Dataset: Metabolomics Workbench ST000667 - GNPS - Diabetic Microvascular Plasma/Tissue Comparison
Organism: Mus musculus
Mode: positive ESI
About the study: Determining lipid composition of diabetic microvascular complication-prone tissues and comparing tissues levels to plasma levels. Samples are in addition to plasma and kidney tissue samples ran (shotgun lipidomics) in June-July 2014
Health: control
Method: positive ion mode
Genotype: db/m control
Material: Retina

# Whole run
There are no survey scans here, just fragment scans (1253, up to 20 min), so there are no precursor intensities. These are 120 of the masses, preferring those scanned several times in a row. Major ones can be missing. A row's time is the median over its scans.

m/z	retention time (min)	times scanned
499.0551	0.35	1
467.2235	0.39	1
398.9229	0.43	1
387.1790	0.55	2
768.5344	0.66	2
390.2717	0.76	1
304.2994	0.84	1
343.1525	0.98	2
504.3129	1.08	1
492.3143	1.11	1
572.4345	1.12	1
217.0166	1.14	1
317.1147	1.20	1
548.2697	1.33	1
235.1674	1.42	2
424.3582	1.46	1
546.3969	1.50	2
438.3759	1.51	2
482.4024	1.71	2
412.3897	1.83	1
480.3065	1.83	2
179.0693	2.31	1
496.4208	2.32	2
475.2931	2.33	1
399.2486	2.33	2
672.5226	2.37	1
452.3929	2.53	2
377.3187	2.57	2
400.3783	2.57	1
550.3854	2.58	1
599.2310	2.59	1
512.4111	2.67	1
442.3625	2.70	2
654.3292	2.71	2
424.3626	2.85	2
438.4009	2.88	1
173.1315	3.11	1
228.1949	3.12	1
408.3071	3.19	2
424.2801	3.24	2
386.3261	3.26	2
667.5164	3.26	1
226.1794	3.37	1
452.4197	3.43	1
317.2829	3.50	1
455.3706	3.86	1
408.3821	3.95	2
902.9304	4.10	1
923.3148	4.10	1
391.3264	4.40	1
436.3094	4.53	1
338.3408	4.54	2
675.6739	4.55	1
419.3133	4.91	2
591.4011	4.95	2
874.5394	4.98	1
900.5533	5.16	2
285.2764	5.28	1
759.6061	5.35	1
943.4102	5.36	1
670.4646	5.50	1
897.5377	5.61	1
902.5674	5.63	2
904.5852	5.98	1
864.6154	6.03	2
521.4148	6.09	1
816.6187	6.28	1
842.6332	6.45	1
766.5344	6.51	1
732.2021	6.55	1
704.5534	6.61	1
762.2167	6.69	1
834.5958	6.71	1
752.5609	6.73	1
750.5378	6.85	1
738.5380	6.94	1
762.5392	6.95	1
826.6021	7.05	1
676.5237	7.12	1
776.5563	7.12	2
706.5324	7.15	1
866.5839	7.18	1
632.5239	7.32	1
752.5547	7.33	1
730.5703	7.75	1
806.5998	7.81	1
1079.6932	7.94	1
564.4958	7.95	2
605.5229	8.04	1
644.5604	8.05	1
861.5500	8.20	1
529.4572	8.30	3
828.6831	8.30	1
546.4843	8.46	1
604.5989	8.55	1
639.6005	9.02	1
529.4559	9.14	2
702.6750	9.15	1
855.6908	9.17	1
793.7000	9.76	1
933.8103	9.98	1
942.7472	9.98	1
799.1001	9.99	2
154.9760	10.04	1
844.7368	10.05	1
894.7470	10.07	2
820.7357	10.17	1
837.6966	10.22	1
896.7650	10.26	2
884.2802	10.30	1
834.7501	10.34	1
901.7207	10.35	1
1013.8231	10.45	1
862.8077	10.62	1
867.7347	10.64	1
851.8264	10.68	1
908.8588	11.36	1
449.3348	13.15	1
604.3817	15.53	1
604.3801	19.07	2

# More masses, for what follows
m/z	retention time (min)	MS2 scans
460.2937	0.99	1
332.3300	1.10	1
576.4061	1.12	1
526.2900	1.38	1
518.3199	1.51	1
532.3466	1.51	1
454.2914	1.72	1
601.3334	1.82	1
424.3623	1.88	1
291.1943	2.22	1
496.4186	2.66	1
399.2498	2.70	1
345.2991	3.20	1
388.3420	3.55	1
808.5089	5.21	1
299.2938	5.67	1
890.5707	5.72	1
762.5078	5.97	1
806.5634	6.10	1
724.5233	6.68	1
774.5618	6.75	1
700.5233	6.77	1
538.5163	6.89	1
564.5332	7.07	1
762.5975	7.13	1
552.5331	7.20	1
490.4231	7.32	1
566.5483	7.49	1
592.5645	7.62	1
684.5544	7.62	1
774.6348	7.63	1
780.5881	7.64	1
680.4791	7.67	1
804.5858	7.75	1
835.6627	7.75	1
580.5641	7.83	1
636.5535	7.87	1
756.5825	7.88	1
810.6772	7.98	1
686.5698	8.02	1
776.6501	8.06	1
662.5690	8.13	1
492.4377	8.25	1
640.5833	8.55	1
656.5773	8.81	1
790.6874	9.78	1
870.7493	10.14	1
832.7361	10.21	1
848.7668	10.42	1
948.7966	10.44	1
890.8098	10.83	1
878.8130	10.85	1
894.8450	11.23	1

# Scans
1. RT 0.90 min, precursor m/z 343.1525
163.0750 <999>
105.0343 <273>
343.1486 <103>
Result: Tentatively Di(propylene glycol) dibenzoate, CC(COCC(C)OC(=O)c1ccccc1)OC(=O)c1ccccc1 (C20H22O5, [M+H]+). Estimated probability 0.69.
Chance of each structure for C20H22O5 [M+H]+:
  Di(propylene glycol) dibenzoate, CC(COCC(C)OC(=O)c1ccccc1)OC(=O)c1ccccc1 (69%)
  2-(2-benzoyloxypropoxy)propyl benzoate, CC(COC(=O)c1ccccc1)OCC(C)OC(=O)c1ccccc1 (9%)
  3-(3-benzoyloxypropoxy)propyl benzoate, O=C(OCCCOCCCOC(=O)c1ccccc1)c1ccccc1 (8%)
  2-(1-benzoyloxypropan-2-yloxy)propyl benzoate, CC(COC(=O)c1ccccc1)OC(C)COC(=O)c1ccccc1 (8%)
  none of these (6%)
Assigned peaks:
  105.0343 = C7H5O+
  163.0750 = C10H11O2+ (C10H12O3 lost)

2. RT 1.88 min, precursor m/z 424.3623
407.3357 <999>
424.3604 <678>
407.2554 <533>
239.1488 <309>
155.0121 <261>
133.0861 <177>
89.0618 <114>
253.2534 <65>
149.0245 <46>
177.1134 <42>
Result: Likely Laureth-5, CCCCCCCCCCCCOCCOCCOCCOCCOCCO or a close isomer (C22H46O6, [M+NH4]+). Estimated probability 0.77. Class: Organooxygen compounds.
Assigned peaks:
  239.1488 = C10H23O6+ (C12H27N lost)
  407.3357 = C22H47O6+ (NH3 lost)
  424.3604 = precursor

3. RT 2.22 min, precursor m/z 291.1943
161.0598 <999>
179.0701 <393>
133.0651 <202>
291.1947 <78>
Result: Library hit: Octinoxate; C18H26O3; [M+H]+; CCCCC(CC)COC(=O)C=Cc1ccc(OC)cc1. Isomers are not excluded. Class: Phenylpropanoids and polyketides / Cinnamic acids and derivatives.
Assigned peaks:
  133.0651 = C9H9O+ (*C=Cc1ccc(OC)cc1)
  161.0598 = C10H9O2+ (*C(=O)C=Cc1ccc(OC)cc1)
  179.0701 = C10H11O3+ (*OC(=O)C=Cc1ccc(OC)cc1)
  291.1947 = precursor

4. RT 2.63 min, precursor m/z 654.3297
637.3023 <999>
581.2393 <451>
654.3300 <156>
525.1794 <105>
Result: Tentatively CC(C)(C)c1ccc(OP2(=O)OCC3(CO2)COP(=O)(Oc2ccc(C(C)(C)C)cc2C(C)(C)C)OC3)c(C(C)(C)C)c1 (C33H50O8P2, [M+NH4]+). Estimated probability 0.63.
Chance of each structure for C33H50O8P2 [M+NH4]+:
  CC(C)(C)c1ccc(OP2(=O)OCC3(CO2)COP(=O)(Oc2ccc(C(C)(C)C)cc2C(C)(C)C)OC3)c(C(C)(C)C)c1 (63%)
  none of these (37%)
Assigned peaks:
  525.1794 = C25H35O8P2+ (C8H19N lost)
  581.2393 = C29H43O8P2+ (C4H11N lost)
  637.3023 = C33H51O8P2+ (NH3 lost)
  654.3300 = precursor

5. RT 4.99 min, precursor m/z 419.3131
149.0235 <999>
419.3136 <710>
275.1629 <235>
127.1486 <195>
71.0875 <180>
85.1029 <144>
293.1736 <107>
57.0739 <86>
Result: Likely Diisononyl phthalate, CC(C)CCCCCCOC(=O)c1ccccc1C(=O)OCCCCCCC(C)C or a close isomer (C26H42O4, [M+H]+). Estimated probability 0.76. Class: Benzene and substituted derivatives.
Assigned peaks:
  127.1486 = C9H19+
  149.0235 = C8H5O3+
  275.1629 = C17H23O3+ (C9H20O lost)
  293.1736 = C17H25O4+ (C9H18 lost)
  419.3136 = precursor

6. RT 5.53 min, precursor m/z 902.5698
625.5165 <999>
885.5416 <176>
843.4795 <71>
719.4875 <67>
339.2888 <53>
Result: phosphatidylinositol; PI 38:5; C47H81O13P; [M+NH4]+. Sum composition; the individual chains are not resolved.
Assigned peaks:
  339.2888 = C21H39O3+

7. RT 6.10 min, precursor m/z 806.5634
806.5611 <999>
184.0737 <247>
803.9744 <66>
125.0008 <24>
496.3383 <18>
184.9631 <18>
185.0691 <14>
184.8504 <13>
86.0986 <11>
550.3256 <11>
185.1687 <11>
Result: Fragments are those of a phosphatidylcholine. Mass fits PC 38:6, C46H80NO8P, as [M+H]+. Sum composition; the individual chains are not resolved.
Assigned peaks:
  125.0008 = C2H6O4P+
  184.0737 = C5H15NO4P+
  496.3383 = C24H51NO7P+
  550.3256 = C30H49NO6P+
  806.5611 = precursor

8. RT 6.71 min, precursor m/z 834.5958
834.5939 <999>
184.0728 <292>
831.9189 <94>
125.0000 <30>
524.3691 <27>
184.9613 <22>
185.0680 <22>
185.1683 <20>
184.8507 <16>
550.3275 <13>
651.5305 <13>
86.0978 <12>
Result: Level 3: PC 40:6 | C48H84NO8P | [M+H]+.
Assigned peaks:
  125.0000 = C2H6O4P+
  184.0728 = C5H15NO4P+
  524.3691 = C26H55NO7P+
  550.3275 = C30H49NO6P+
  834.5939 = precursor

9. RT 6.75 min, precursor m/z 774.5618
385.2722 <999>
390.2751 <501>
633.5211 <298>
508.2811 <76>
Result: Tentatively the lipid PS O-36:2 (C42H80NO9P, [M+H]+). Estimated probability 0.65.
Assigned peaks:
  390.2751 = C20H41NO4P+
  633.5211 = C36H74O6P+ (C6H7NO3 lost)

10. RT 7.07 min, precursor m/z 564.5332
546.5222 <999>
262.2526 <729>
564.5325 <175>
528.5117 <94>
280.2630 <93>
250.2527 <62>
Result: Tentatively the lipid Cer 36:2;O2 (C36H69NO3, [M+H]+). Estimated probability 0.58.
Assigned peaks:
  250.2527 = C17H32N+
  262.2526 = C18H32N+
  280.2630 = C18H34NO+
  528.5117 = C36H66NO+ (2 H2O lost)
  546.5222 = C36H68NO2+ (H2O lost)
  564.5325 = precursor

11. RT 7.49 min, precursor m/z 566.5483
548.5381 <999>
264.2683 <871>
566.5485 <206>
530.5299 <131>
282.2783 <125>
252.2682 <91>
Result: Cer 18:1;O2/18:0, C36H71NO3, [M+H]+; ceramide by its class-specific fragments. Double-bond positions are not determined.
Assigned peaks:
  252.2682 = C17H34N+
  264.2683 = C18H34N+
  282.2783 = C18H36NO+
  530.5299 = C36H68NO+ (2 H2O lost)
  548.5381 = C36H70NO2+ (H2O lost)
  566.5485 = precursor

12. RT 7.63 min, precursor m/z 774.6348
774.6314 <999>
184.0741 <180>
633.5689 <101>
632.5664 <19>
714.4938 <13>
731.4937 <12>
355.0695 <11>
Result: Level 3: PC O-36:1 | C44H88NO7P | [M+H]+. Sum composition; the individual chains are not resolved.
Assigned peaks:
  184.0741 = C5H15NO4P+
  774.6314 = precursor

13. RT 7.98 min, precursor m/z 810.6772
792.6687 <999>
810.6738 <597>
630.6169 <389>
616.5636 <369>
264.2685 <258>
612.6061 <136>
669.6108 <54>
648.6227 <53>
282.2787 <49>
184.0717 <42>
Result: Tentative: HexCer 18:1;O2/24:1 (C48H91NO8, [M+H]+). Double-bond positions are not determined.
Assigned peaks:
  264.2685 = C18H34N+
  282.2787 = C18H36NO+
  612.6061 = C42H78NO+ (C6H14O7 lost)
  630.6169 = C42H80NO2+ (C6H12O6 lost)
  792.6687 = C48H90NO7+ (H2O lost)
  810.6738 = precursor

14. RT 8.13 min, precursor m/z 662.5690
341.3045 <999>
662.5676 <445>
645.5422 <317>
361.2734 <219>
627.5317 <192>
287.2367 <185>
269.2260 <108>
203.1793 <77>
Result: Fragments are those of a diacylglycerol. Mass fits DG 18:0_20:4, C41H72O5, as [M+NH4]+. Double-bond positions are not determined.
Assigned peaks:
  203.1793 = C15H23+
  269.2260 = C20H29+
  287.2367 = C20H31O+
  341.3045 = C21H41O3+
  361.2734 = C23H37O3+
  627.5317 = C41H71O4+ (H2O + NH3 lost)
  645.5422 = C41H73O5+ (NH3 lost)
  662.5676 = precursor

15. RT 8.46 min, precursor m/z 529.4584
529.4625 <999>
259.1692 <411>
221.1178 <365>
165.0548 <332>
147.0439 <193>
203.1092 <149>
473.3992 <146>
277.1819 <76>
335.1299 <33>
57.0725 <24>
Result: Tentatively CCCCCCCCCCCCCCCCCCOC(=O)C=Cc1cc(C(C)(C)C)c(O)c(C(C)(C)C)c1 or a related isomer (C35H60O3, [M+H]+). Estimated probability 0.67.
Assigned peaks:
  147.0439 = C9H7O2+
  165.0548 = C9H9O3+
  221.1178 = C13H17O3+
  259.1692 = C17H23O2+
  473.3992 = C31H53O3+ (C4H8 lost)
  529.4625 = precursor

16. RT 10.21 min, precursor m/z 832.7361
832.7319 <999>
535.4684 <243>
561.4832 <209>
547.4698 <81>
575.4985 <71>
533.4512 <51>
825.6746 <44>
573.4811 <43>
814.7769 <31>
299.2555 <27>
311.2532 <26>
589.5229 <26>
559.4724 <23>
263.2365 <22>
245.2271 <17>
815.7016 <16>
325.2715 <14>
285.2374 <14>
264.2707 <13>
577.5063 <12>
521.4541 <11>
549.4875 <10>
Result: Level 3: TG 49:3 | C52H94O6 | [M+NH4]+.
Assigned peaks:
  245.2271 = C18H29+
  263.2365 = C18H31O+
  325.2715 = C20H37O3+
  521.4541 = C33H61O4+
  535.4684 = C34H63O4+
  547.4698 = C35H63O4+
  549.4875 = C35H65O4+
  559.4724 = C36H63O4+
  832.7319 = precursor

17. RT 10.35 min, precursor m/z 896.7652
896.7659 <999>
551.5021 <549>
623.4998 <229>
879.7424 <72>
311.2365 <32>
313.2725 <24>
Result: triacylglycerol; TG 54:6; C57H98O6; [M+NH4]+. Only the total of carbons and double bonds is known.
Assigned peaks:
  311.2365 = C22H31O+
  313.2725 = C19H37O3+
  551.5021 = C35H67O4+
  623.4998 = C41H67O4+
  879.7424 = C57H99O6+ (NH3 lost)
  896.7659 = precursor

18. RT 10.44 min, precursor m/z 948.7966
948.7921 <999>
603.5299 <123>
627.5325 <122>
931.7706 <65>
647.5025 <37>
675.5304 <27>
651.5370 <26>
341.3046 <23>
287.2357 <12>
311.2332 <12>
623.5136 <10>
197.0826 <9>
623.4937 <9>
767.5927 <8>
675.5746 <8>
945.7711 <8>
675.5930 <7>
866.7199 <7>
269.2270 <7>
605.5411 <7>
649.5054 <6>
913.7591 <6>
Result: triacylglycerol; TG 58:8; C61H102O6; [M+NH4]+. Sum composition; the individual chains are not resolved.
Assigned peaks:
  269.2270 = C20H29+
  287.2357 = C20H31O+
  341.3046 = C21H41O3+
  627.5325 = C41H71O4+
  647.5025 = C43H67O4+
  651.5370 = C43H71O4+
  675.5304 = C45H71O4+
  675.5746 = C46H75O3+
  675.5930 = C43H79O5+
  866.7199 = C55H96NO6+ (C6H10 lost)
  913.7591 = C61H101O5+ (H2O + NH3 lost)
  931.7706 = C61H103O6+ (NH3 lost)
  948.7921 = precursor

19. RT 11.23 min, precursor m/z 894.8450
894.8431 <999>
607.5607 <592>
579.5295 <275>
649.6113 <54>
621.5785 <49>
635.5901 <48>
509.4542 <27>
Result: triacylglycerol; TG 53:0; C56H108O6; [M+NH4]+.
Assigned peaks:
  509.4542 = C32H61O4+
  621.5785 = C40H77O4+
  649.6113 = C42H81O4+
  894.8431 = precursor

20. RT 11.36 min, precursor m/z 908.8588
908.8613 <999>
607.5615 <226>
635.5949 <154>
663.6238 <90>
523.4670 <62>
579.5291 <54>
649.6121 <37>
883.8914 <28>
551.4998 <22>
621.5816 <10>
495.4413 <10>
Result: [M+NH4]+ of TG 54:0, C57H110O6 (rule-based lipid annotation). Sum composition; the individual chains are not resolved.
Assigned peaks:
  495.4413 = C31H59O4+
  551.4998 = C35H67O4+
  621.5816 = C40H77O4+
  635.5949 = C41H79O4+
  649.6121 = C42H81O4+
  908.8613 = precursor

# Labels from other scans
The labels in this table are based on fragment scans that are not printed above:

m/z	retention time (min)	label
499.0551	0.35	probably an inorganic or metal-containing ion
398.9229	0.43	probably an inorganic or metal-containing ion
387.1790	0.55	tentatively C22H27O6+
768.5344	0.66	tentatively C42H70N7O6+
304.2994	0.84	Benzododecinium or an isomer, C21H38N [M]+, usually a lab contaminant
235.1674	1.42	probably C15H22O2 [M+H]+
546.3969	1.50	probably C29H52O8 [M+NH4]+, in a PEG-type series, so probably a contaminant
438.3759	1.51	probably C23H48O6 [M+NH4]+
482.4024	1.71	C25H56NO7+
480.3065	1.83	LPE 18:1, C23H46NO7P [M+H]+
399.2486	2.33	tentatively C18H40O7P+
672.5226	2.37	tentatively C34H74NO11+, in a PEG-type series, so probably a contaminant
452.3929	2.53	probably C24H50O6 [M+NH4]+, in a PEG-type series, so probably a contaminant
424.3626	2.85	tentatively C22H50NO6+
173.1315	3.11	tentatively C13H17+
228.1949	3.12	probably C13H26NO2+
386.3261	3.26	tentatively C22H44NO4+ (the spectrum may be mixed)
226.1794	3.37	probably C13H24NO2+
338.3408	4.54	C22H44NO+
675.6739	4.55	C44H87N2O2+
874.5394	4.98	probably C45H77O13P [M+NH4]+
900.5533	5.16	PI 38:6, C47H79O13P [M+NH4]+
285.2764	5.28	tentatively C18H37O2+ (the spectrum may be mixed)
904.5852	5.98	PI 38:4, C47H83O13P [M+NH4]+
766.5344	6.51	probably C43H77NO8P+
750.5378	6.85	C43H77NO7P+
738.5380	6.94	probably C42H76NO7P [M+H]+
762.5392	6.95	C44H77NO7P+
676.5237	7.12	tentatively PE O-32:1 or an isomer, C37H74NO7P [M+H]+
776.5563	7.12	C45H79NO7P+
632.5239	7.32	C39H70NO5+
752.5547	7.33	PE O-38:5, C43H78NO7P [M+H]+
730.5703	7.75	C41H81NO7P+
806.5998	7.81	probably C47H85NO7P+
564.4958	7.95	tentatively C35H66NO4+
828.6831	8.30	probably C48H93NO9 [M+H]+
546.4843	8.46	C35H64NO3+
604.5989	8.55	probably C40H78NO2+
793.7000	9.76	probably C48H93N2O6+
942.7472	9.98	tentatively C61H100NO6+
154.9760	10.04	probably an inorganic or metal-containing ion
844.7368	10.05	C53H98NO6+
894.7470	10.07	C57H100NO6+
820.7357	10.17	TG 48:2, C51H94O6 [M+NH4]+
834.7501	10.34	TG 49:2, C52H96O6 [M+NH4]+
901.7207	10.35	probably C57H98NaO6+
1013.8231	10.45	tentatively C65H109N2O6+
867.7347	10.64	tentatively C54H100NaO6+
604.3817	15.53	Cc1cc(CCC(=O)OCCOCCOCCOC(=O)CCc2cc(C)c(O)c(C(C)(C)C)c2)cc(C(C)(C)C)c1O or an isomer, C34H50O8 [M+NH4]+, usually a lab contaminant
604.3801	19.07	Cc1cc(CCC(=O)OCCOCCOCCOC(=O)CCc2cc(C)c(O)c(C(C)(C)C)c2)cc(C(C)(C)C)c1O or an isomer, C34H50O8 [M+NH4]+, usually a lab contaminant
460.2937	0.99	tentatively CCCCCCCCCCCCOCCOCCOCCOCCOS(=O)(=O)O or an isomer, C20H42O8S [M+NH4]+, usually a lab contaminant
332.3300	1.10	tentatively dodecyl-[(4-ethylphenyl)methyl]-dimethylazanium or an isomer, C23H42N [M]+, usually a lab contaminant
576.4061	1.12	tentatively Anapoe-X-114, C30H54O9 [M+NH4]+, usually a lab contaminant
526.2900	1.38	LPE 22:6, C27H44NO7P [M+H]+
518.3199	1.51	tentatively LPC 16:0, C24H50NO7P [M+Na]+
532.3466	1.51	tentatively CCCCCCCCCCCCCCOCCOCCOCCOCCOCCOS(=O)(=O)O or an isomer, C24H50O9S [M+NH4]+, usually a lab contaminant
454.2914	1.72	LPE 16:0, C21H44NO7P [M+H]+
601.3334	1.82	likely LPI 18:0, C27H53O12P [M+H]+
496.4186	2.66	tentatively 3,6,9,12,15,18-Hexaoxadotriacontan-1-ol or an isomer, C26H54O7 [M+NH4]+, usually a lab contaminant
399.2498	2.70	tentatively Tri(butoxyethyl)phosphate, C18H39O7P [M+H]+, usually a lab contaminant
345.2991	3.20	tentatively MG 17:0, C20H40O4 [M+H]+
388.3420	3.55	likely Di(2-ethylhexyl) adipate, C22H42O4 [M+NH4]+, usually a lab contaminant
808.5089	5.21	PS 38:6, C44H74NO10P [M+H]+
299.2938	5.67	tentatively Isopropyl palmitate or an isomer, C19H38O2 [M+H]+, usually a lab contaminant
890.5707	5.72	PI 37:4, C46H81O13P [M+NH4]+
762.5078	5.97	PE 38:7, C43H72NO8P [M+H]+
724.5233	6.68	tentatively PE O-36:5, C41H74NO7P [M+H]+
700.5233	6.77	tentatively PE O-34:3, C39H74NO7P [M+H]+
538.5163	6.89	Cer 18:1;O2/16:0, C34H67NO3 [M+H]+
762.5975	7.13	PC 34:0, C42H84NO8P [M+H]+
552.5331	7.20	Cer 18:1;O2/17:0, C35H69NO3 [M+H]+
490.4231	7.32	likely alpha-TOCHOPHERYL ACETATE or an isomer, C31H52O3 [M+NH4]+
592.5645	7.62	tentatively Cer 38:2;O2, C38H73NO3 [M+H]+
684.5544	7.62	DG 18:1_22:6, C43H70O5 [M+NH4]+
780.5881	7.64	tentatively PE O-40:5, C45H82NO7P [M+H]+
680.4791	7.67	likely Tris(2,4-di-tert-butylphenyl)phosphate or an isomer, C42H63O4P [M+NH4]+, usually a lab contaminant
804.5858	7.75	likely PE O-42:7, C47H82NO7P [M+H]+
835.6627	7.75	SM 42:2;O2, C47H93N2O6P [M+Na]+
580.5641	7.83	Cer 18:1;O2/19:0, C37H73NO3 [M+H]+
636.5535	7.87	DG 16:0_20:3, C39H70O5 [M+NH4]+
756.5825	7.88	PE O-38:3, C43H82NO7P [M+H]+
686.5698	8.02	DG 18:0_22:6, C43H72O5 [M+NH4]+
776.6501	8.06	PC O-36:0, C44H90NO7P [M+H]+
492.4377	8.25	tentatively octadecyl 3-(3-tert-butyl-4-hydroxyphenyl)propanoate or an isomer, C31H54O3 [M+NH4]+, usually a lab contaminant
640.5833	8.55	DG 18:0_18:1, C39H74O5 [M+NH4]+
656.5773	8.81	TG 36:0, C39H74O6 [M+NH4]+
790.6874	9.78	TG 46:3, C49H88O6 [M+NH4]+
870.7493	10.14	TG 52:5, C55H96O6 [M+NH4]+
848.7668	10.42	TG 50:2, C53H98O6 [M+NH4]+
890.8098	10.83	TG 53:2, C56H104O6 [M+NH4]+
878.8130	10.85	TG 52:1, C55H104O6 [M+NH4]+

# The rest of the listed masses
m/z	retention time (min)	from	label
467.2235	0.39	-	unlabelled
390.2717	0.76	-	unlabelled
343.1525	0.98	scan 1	tentatively Di(propylene glycol) dibenzoate, C20H22O5 [M+H]+, usually a lab contaminant
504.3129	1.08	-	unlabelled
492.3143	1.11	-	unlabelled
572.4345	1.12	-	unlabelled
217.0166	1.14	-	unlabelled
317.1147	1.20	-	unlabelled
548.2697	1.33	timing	probably [M+Na]+ of the molecule that gives 526.2900 (LPE 22:6)
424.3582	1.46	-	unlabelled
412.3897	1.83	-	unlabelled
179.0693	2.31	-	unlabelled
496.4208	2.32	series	probably a PEG-type polymer or detergent, one of a series with steps of C2H4O
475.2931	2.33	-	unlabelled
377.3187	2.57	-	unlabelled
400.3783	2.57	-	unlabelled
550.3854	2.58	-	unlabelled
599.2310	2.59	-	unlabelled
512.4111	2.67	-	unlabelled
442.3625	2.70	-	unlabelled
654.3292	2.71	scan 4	tentatively CC(C)(C)c1ccc(OP2(=O)OCC3(CO2)COP(=O)(Oc2ccc(C(C)(C)C)cc2C(C)(C)C)OC3)c(C(C)(C)C)c1, C33H50O8P2 [M+NH4]+, usually a lab contaminant
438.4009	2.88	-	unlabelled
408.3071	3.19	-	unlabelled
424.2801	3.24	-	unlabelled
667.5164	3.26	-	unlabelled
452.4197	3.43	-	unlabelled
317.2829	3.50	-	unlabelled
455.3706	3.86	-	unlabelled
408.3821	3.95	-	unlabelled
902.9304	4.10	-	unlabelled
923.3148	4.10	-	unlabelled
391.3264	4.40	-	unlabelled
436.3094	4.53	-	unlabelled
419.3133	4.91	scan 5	likely Diisononyl phthalate or an isomer, C26H42O4 [M+H]+, usually a lab contaminant
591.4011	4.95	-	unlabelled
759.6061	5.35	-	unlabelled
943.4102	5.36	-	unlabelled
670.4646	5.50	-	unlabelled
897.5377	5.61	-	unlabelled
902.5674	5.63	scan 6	PI 38:5, C47H81O13P [M+NH4]+
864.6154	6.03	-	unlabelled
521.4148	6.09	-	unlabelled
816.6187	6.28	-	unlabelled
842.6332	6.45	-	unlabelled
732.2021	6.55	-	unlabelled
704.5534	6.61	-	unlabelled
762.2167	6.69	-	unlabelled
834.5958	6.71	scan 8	PC 40:6, C48H84NO8P [M+H]+
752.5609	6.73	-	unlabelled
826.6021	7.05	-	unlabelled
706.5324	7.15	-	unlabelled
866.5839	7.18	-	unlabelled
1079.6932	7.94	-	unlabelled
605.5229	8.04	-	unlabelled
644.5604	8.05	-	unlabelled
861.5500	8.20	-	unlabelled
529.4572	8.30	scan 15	tentatively CCCCCCCCCCCCCCCCCCOC(=O)C=Cc1cc(C(C)(C)C)c(O)c(C(C)(C)C)c1 or an isomer, C35H60O3 [M+H]+, usually a lab contaminant
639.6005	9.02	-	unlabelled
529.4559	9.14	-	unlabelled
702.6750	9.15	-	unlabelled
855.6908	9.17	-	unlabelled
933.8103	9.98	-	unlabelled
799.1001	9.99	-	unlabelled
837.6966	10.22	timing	probably [M+Na]+ of the molecule that gives 832.7361 (TG 49:3)
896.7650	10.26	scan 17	TG 54:6, C57H98O6 [M+NH4]+
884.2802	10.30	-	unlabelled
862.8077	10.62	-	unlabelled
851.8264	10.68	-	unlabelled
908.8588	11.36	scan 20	TG 54:0, C57H110O6 [M+NH4]+
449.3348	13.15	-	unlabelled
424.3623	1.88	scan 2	likely Laureth-5 or an isomer, C22H46O6 [M+NH4]+, usually a lab contaminant
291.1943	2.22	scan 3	putatively Octinoxate, C18H26O3 [M+H]+, usually a lab contaminant
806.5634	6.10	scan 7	PC 38:6, C46H80NO8P [M+H]+
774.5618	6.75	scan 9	tentatively PS O-36:2, C42H80NO9P [M+H]+
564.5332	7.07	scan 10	tentatively Cer 36:2;O2, C36H69NO3 [M+H]+
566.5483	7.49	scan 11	Cer 18:1;O2/18:0, C36H71NO3 [M+H]+
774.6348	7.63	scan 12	PC O-36:1, C44H88NO7P [M+H]+
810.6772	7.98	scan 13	tentatively HexCer 18:1;O2/24:1 or an isomer, C48H91NO8 [M+H]+
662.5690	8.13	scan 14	DG 18:0_20:4, C41H72O5 [M+NH4]+
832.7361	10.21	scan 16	TG 49:3, C52H94O6 [M+NH4]+
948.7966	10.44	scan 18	TG 58:8, C61H102O6 [M+NH4]+
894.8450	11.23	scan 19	TG 53:0, C56H108O6 [M+NH4]+

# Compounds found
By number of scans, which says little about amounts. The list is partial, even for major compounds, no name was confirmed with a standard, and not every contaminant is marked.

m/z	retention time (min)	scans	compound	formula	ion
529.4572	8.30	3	tentatively CCCCCCCCCCCCCCCCCCOC(=O)C=Cc1cc(C(C)(C)C)c(O)c(C(C)(C)C)c1 or an isomer, usually a lab contaminant	C35H60O3	[M+H]+
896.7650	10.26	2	TG 54:6	C57H98O6	[M+NH4]+
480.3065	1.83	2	LPE 18:1	C23H46NO7P	[M+H]+
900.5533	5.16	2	PI 38:6	C47H79O13P	[M+NH4]+
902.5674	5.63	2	PI 38:5	C47H81O13P	[M+NH4]+
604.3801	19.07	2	Cc1cc(CCC(=O)OCCOCCOCCOC(=O)CCc2cc(C)c(O)c(C(C)(C)C)c2)cc(C(C)(C)C)c1O or an isomer, usually a lab contaminant	C34H50O8	[M+NH4]+
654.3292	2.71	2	tentatively CC(C)(C)c1ccc(OP2(=O)OCC3(CO2)COP(=O)(Oc2ccc(C(C)(C)C)cc2C(C)(C)C)OC3)c(C(C)(C)C)c1, usually a lab contaminant	C33H50O8P2	[M+NH4]+
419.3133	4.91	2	likely Diisononyl phthalate or an isomer, usually a lab contaminant	C26H42O4	[M+H]+
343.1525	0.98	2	tentatively Di(propylene glycol) dibenzoate, usually a lab contaminant	C20H22O5	[M+H]+
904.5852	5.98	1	PI 38:4	C47H83O13P	[M+NH4]+
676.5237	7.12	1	tentatively PE O-32:1 or an isomer	C37H74NO7P	[M+H]+
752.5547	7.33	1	PE O-38:5	C43H78NO7P	[M+H]+
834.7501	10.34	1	TG 49:2	C52H96O6	[M+NH4]+
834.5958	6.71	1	PC 40:6	C48H84NO8P	[M+H]+
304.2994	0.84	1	Benzododecinium or an isomer, usually a lab contaminant	C21H38N	[M]+
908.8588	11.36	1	TG 54:0	C57H110O6	[M+NH4]+
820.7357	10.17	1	TG 48:2	C51H94O6	[M+NH4]+
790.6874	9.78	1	TG 46:3	C49H88O6	[M+NH4]+
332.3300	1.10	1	tentatively dodecyl-[(4-ethylphenyl)methyl]-dimethylazanium or an isomer, usually a lab contaminant	C23H42N	[M]+
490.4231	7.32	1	likely alpha-TOCHOPHERYL ACETATE or an isomer	C31H52O3	[M+NH4]+
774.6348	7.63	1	PC O-36:1	C44H88NO7P	[M+H]+
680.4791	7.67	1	likely Tris(2,4-di-tert-butylphenyl)phosphate or an isomer, usually a lab contaminant	C42H63O4P	[M+NH4]+
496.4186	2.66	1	tentatively 3,6,9,12,15,18-Hexaoxadotriacontan-1-ol or an isomer, usually a lab contaminant	C26H54O7	[M+NH4]+
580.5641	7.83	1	Cer 18:1;O2/19:0	C37H73NO3	[M+H]+
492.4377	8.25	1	tentatively octadecyl 3-(3-tert-butyl-4-hydroxyphenyl)propanoate or an isomer, usually a lab contaminant	C31H54O3	[M+NH4]+
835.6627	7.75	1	SM 42:2;O2	C47H93N2O6P	[M+Na]+
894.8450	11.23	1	TG 53:0	C56H108O6	[M+NH4]+
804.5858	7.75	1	likely PE O-42:7	C47H82NO7P	[M+H]+
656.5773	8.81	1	TG 36:0	C39H74O6	[M+NH4]+
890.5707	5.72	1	PI 37:4	C46H81O13P	[M+NH4]+
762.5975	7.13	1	PC 34:0	C42H84NO8P	[M+H]+
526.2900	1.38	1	LPE 22:6	C27H44NO7P	[M+H]+
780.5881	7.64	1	tentatively PE O-40:5	C45H82NO7P	[M+H]+
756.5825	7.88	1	PE O-38:3	C43H82NO7P	[M+H]+
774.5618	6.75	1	tentatively PS O-36:2	C42H80NO9P	[M+H]+
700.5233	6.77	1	tentatively PE O-34:3	C39H74NO7P	[M+H]+
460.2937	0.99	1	tentatively CCCCCCCCCCCCOCCOCCOCCOCCOS(=O)(=O)O or an isomer, usually a lab contaminant	C20H42O8S	[M+NH4]+
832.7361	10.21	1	TG 49:3	C52H94O6	[M+NH4]+
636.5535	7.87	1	DG 16:0_20:3	C39H70O5	[M+NH4]+
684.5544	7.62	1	DG 18:1_22:6	C43H70O5	[M+NH4]+
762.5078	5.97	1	PE 38:7	C43H72NO8P	[M+H]+
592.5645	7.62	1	tentatively Cer 38:2;O2	C38H73NO3	[M+H]+
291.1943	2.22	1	putatively Octinoxate, usually a lab contaminant	C18H26O3	[M+H]+
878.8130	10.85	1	TG 52:1	C55H104O6	[M+NH4]+
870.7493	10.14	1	TG 52:5	C55H96O6	[M+NH4]+
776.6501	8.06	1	PC O-36:0	C44H90NO7P	[M+H]+
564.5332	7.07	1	tentatively Cer 36:2;O2	C36H69NO3	[M+H]+
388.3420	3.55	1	likely Di(2-ethylhexyl) adipate, usually a lab contaminant	C22H42O4	[M+NH4]+
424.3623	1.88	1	likely Laureth-5 or an isomer, usually a lab contaminant	C22H46O6	[M+NH4]+
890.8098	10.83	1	TG 53:2	C56H104O6	[M+NH4]+
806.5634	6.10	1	PC 38:6	C46H80NO8P	[M+H]+
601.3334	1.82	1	likely LPI 18:0	C27H53O12P	[M+H]+
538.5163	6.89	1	Cer 18:1;O2/16:0	C34H67NO3	[M+H]+
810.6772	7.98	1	tentatively HexCer 18:1;O2/24:1 or an isomer	C48H91NO8	[M+H]+
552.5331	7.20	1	Cer 18:1;O2/17:0	C35H69NO3	[M+H]+
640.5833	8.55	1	DG 18:0_18:1	C39H74O5	[M+NH4]+
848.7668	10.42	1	TG 50:2	C53H98O6	[M+NH4]+
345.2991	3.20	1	tentatively MG 17:0	C20H40O4	[M+H]+
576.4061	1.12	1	tentatively Anapoe-X-114, usually a lab contaminant	C30H54O9	[M+NH4]+
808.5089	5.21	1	PS 38:6	C44H74NO10P	[M+H]+
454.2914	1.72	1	LPE 16:0	C21H44NO7P	[M+H]+
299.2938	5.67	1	tentatively Isopropyl palmitate or an isomer, usually a lab contaminant	C19H38O2	[M+H]+
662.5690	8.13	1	DG 18:0_20:4	C41H72O5	[M+NH4]+
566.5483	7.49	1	Cer 18:1;O2/18:0	C36H71NO3	[M+H]+
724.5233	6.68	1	tentatively PE O-36:5	C41H74NO7P	[M+H]+
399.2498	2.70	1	tentatively Tri(butoxyethyl)phosphate, usually a lab contaminant	C18H39O7P	[M+H]+
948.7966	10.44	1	TG 58:8	C61H102O6	[M+NH4]+
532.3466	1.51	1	tentatively CCCCCCCCCCCCCCOCCOCCOCCOCCOCCOS(=O)(=O)O or an isomer, usually a lab contaminant	C24H50O9S	[M+NH4]+
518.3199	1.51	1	tentatively LPC 16:0	C24H50NO7P	[M+Na]+
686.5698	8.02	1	DG 18:0_22:6	C43H72O5	[M+NH4]+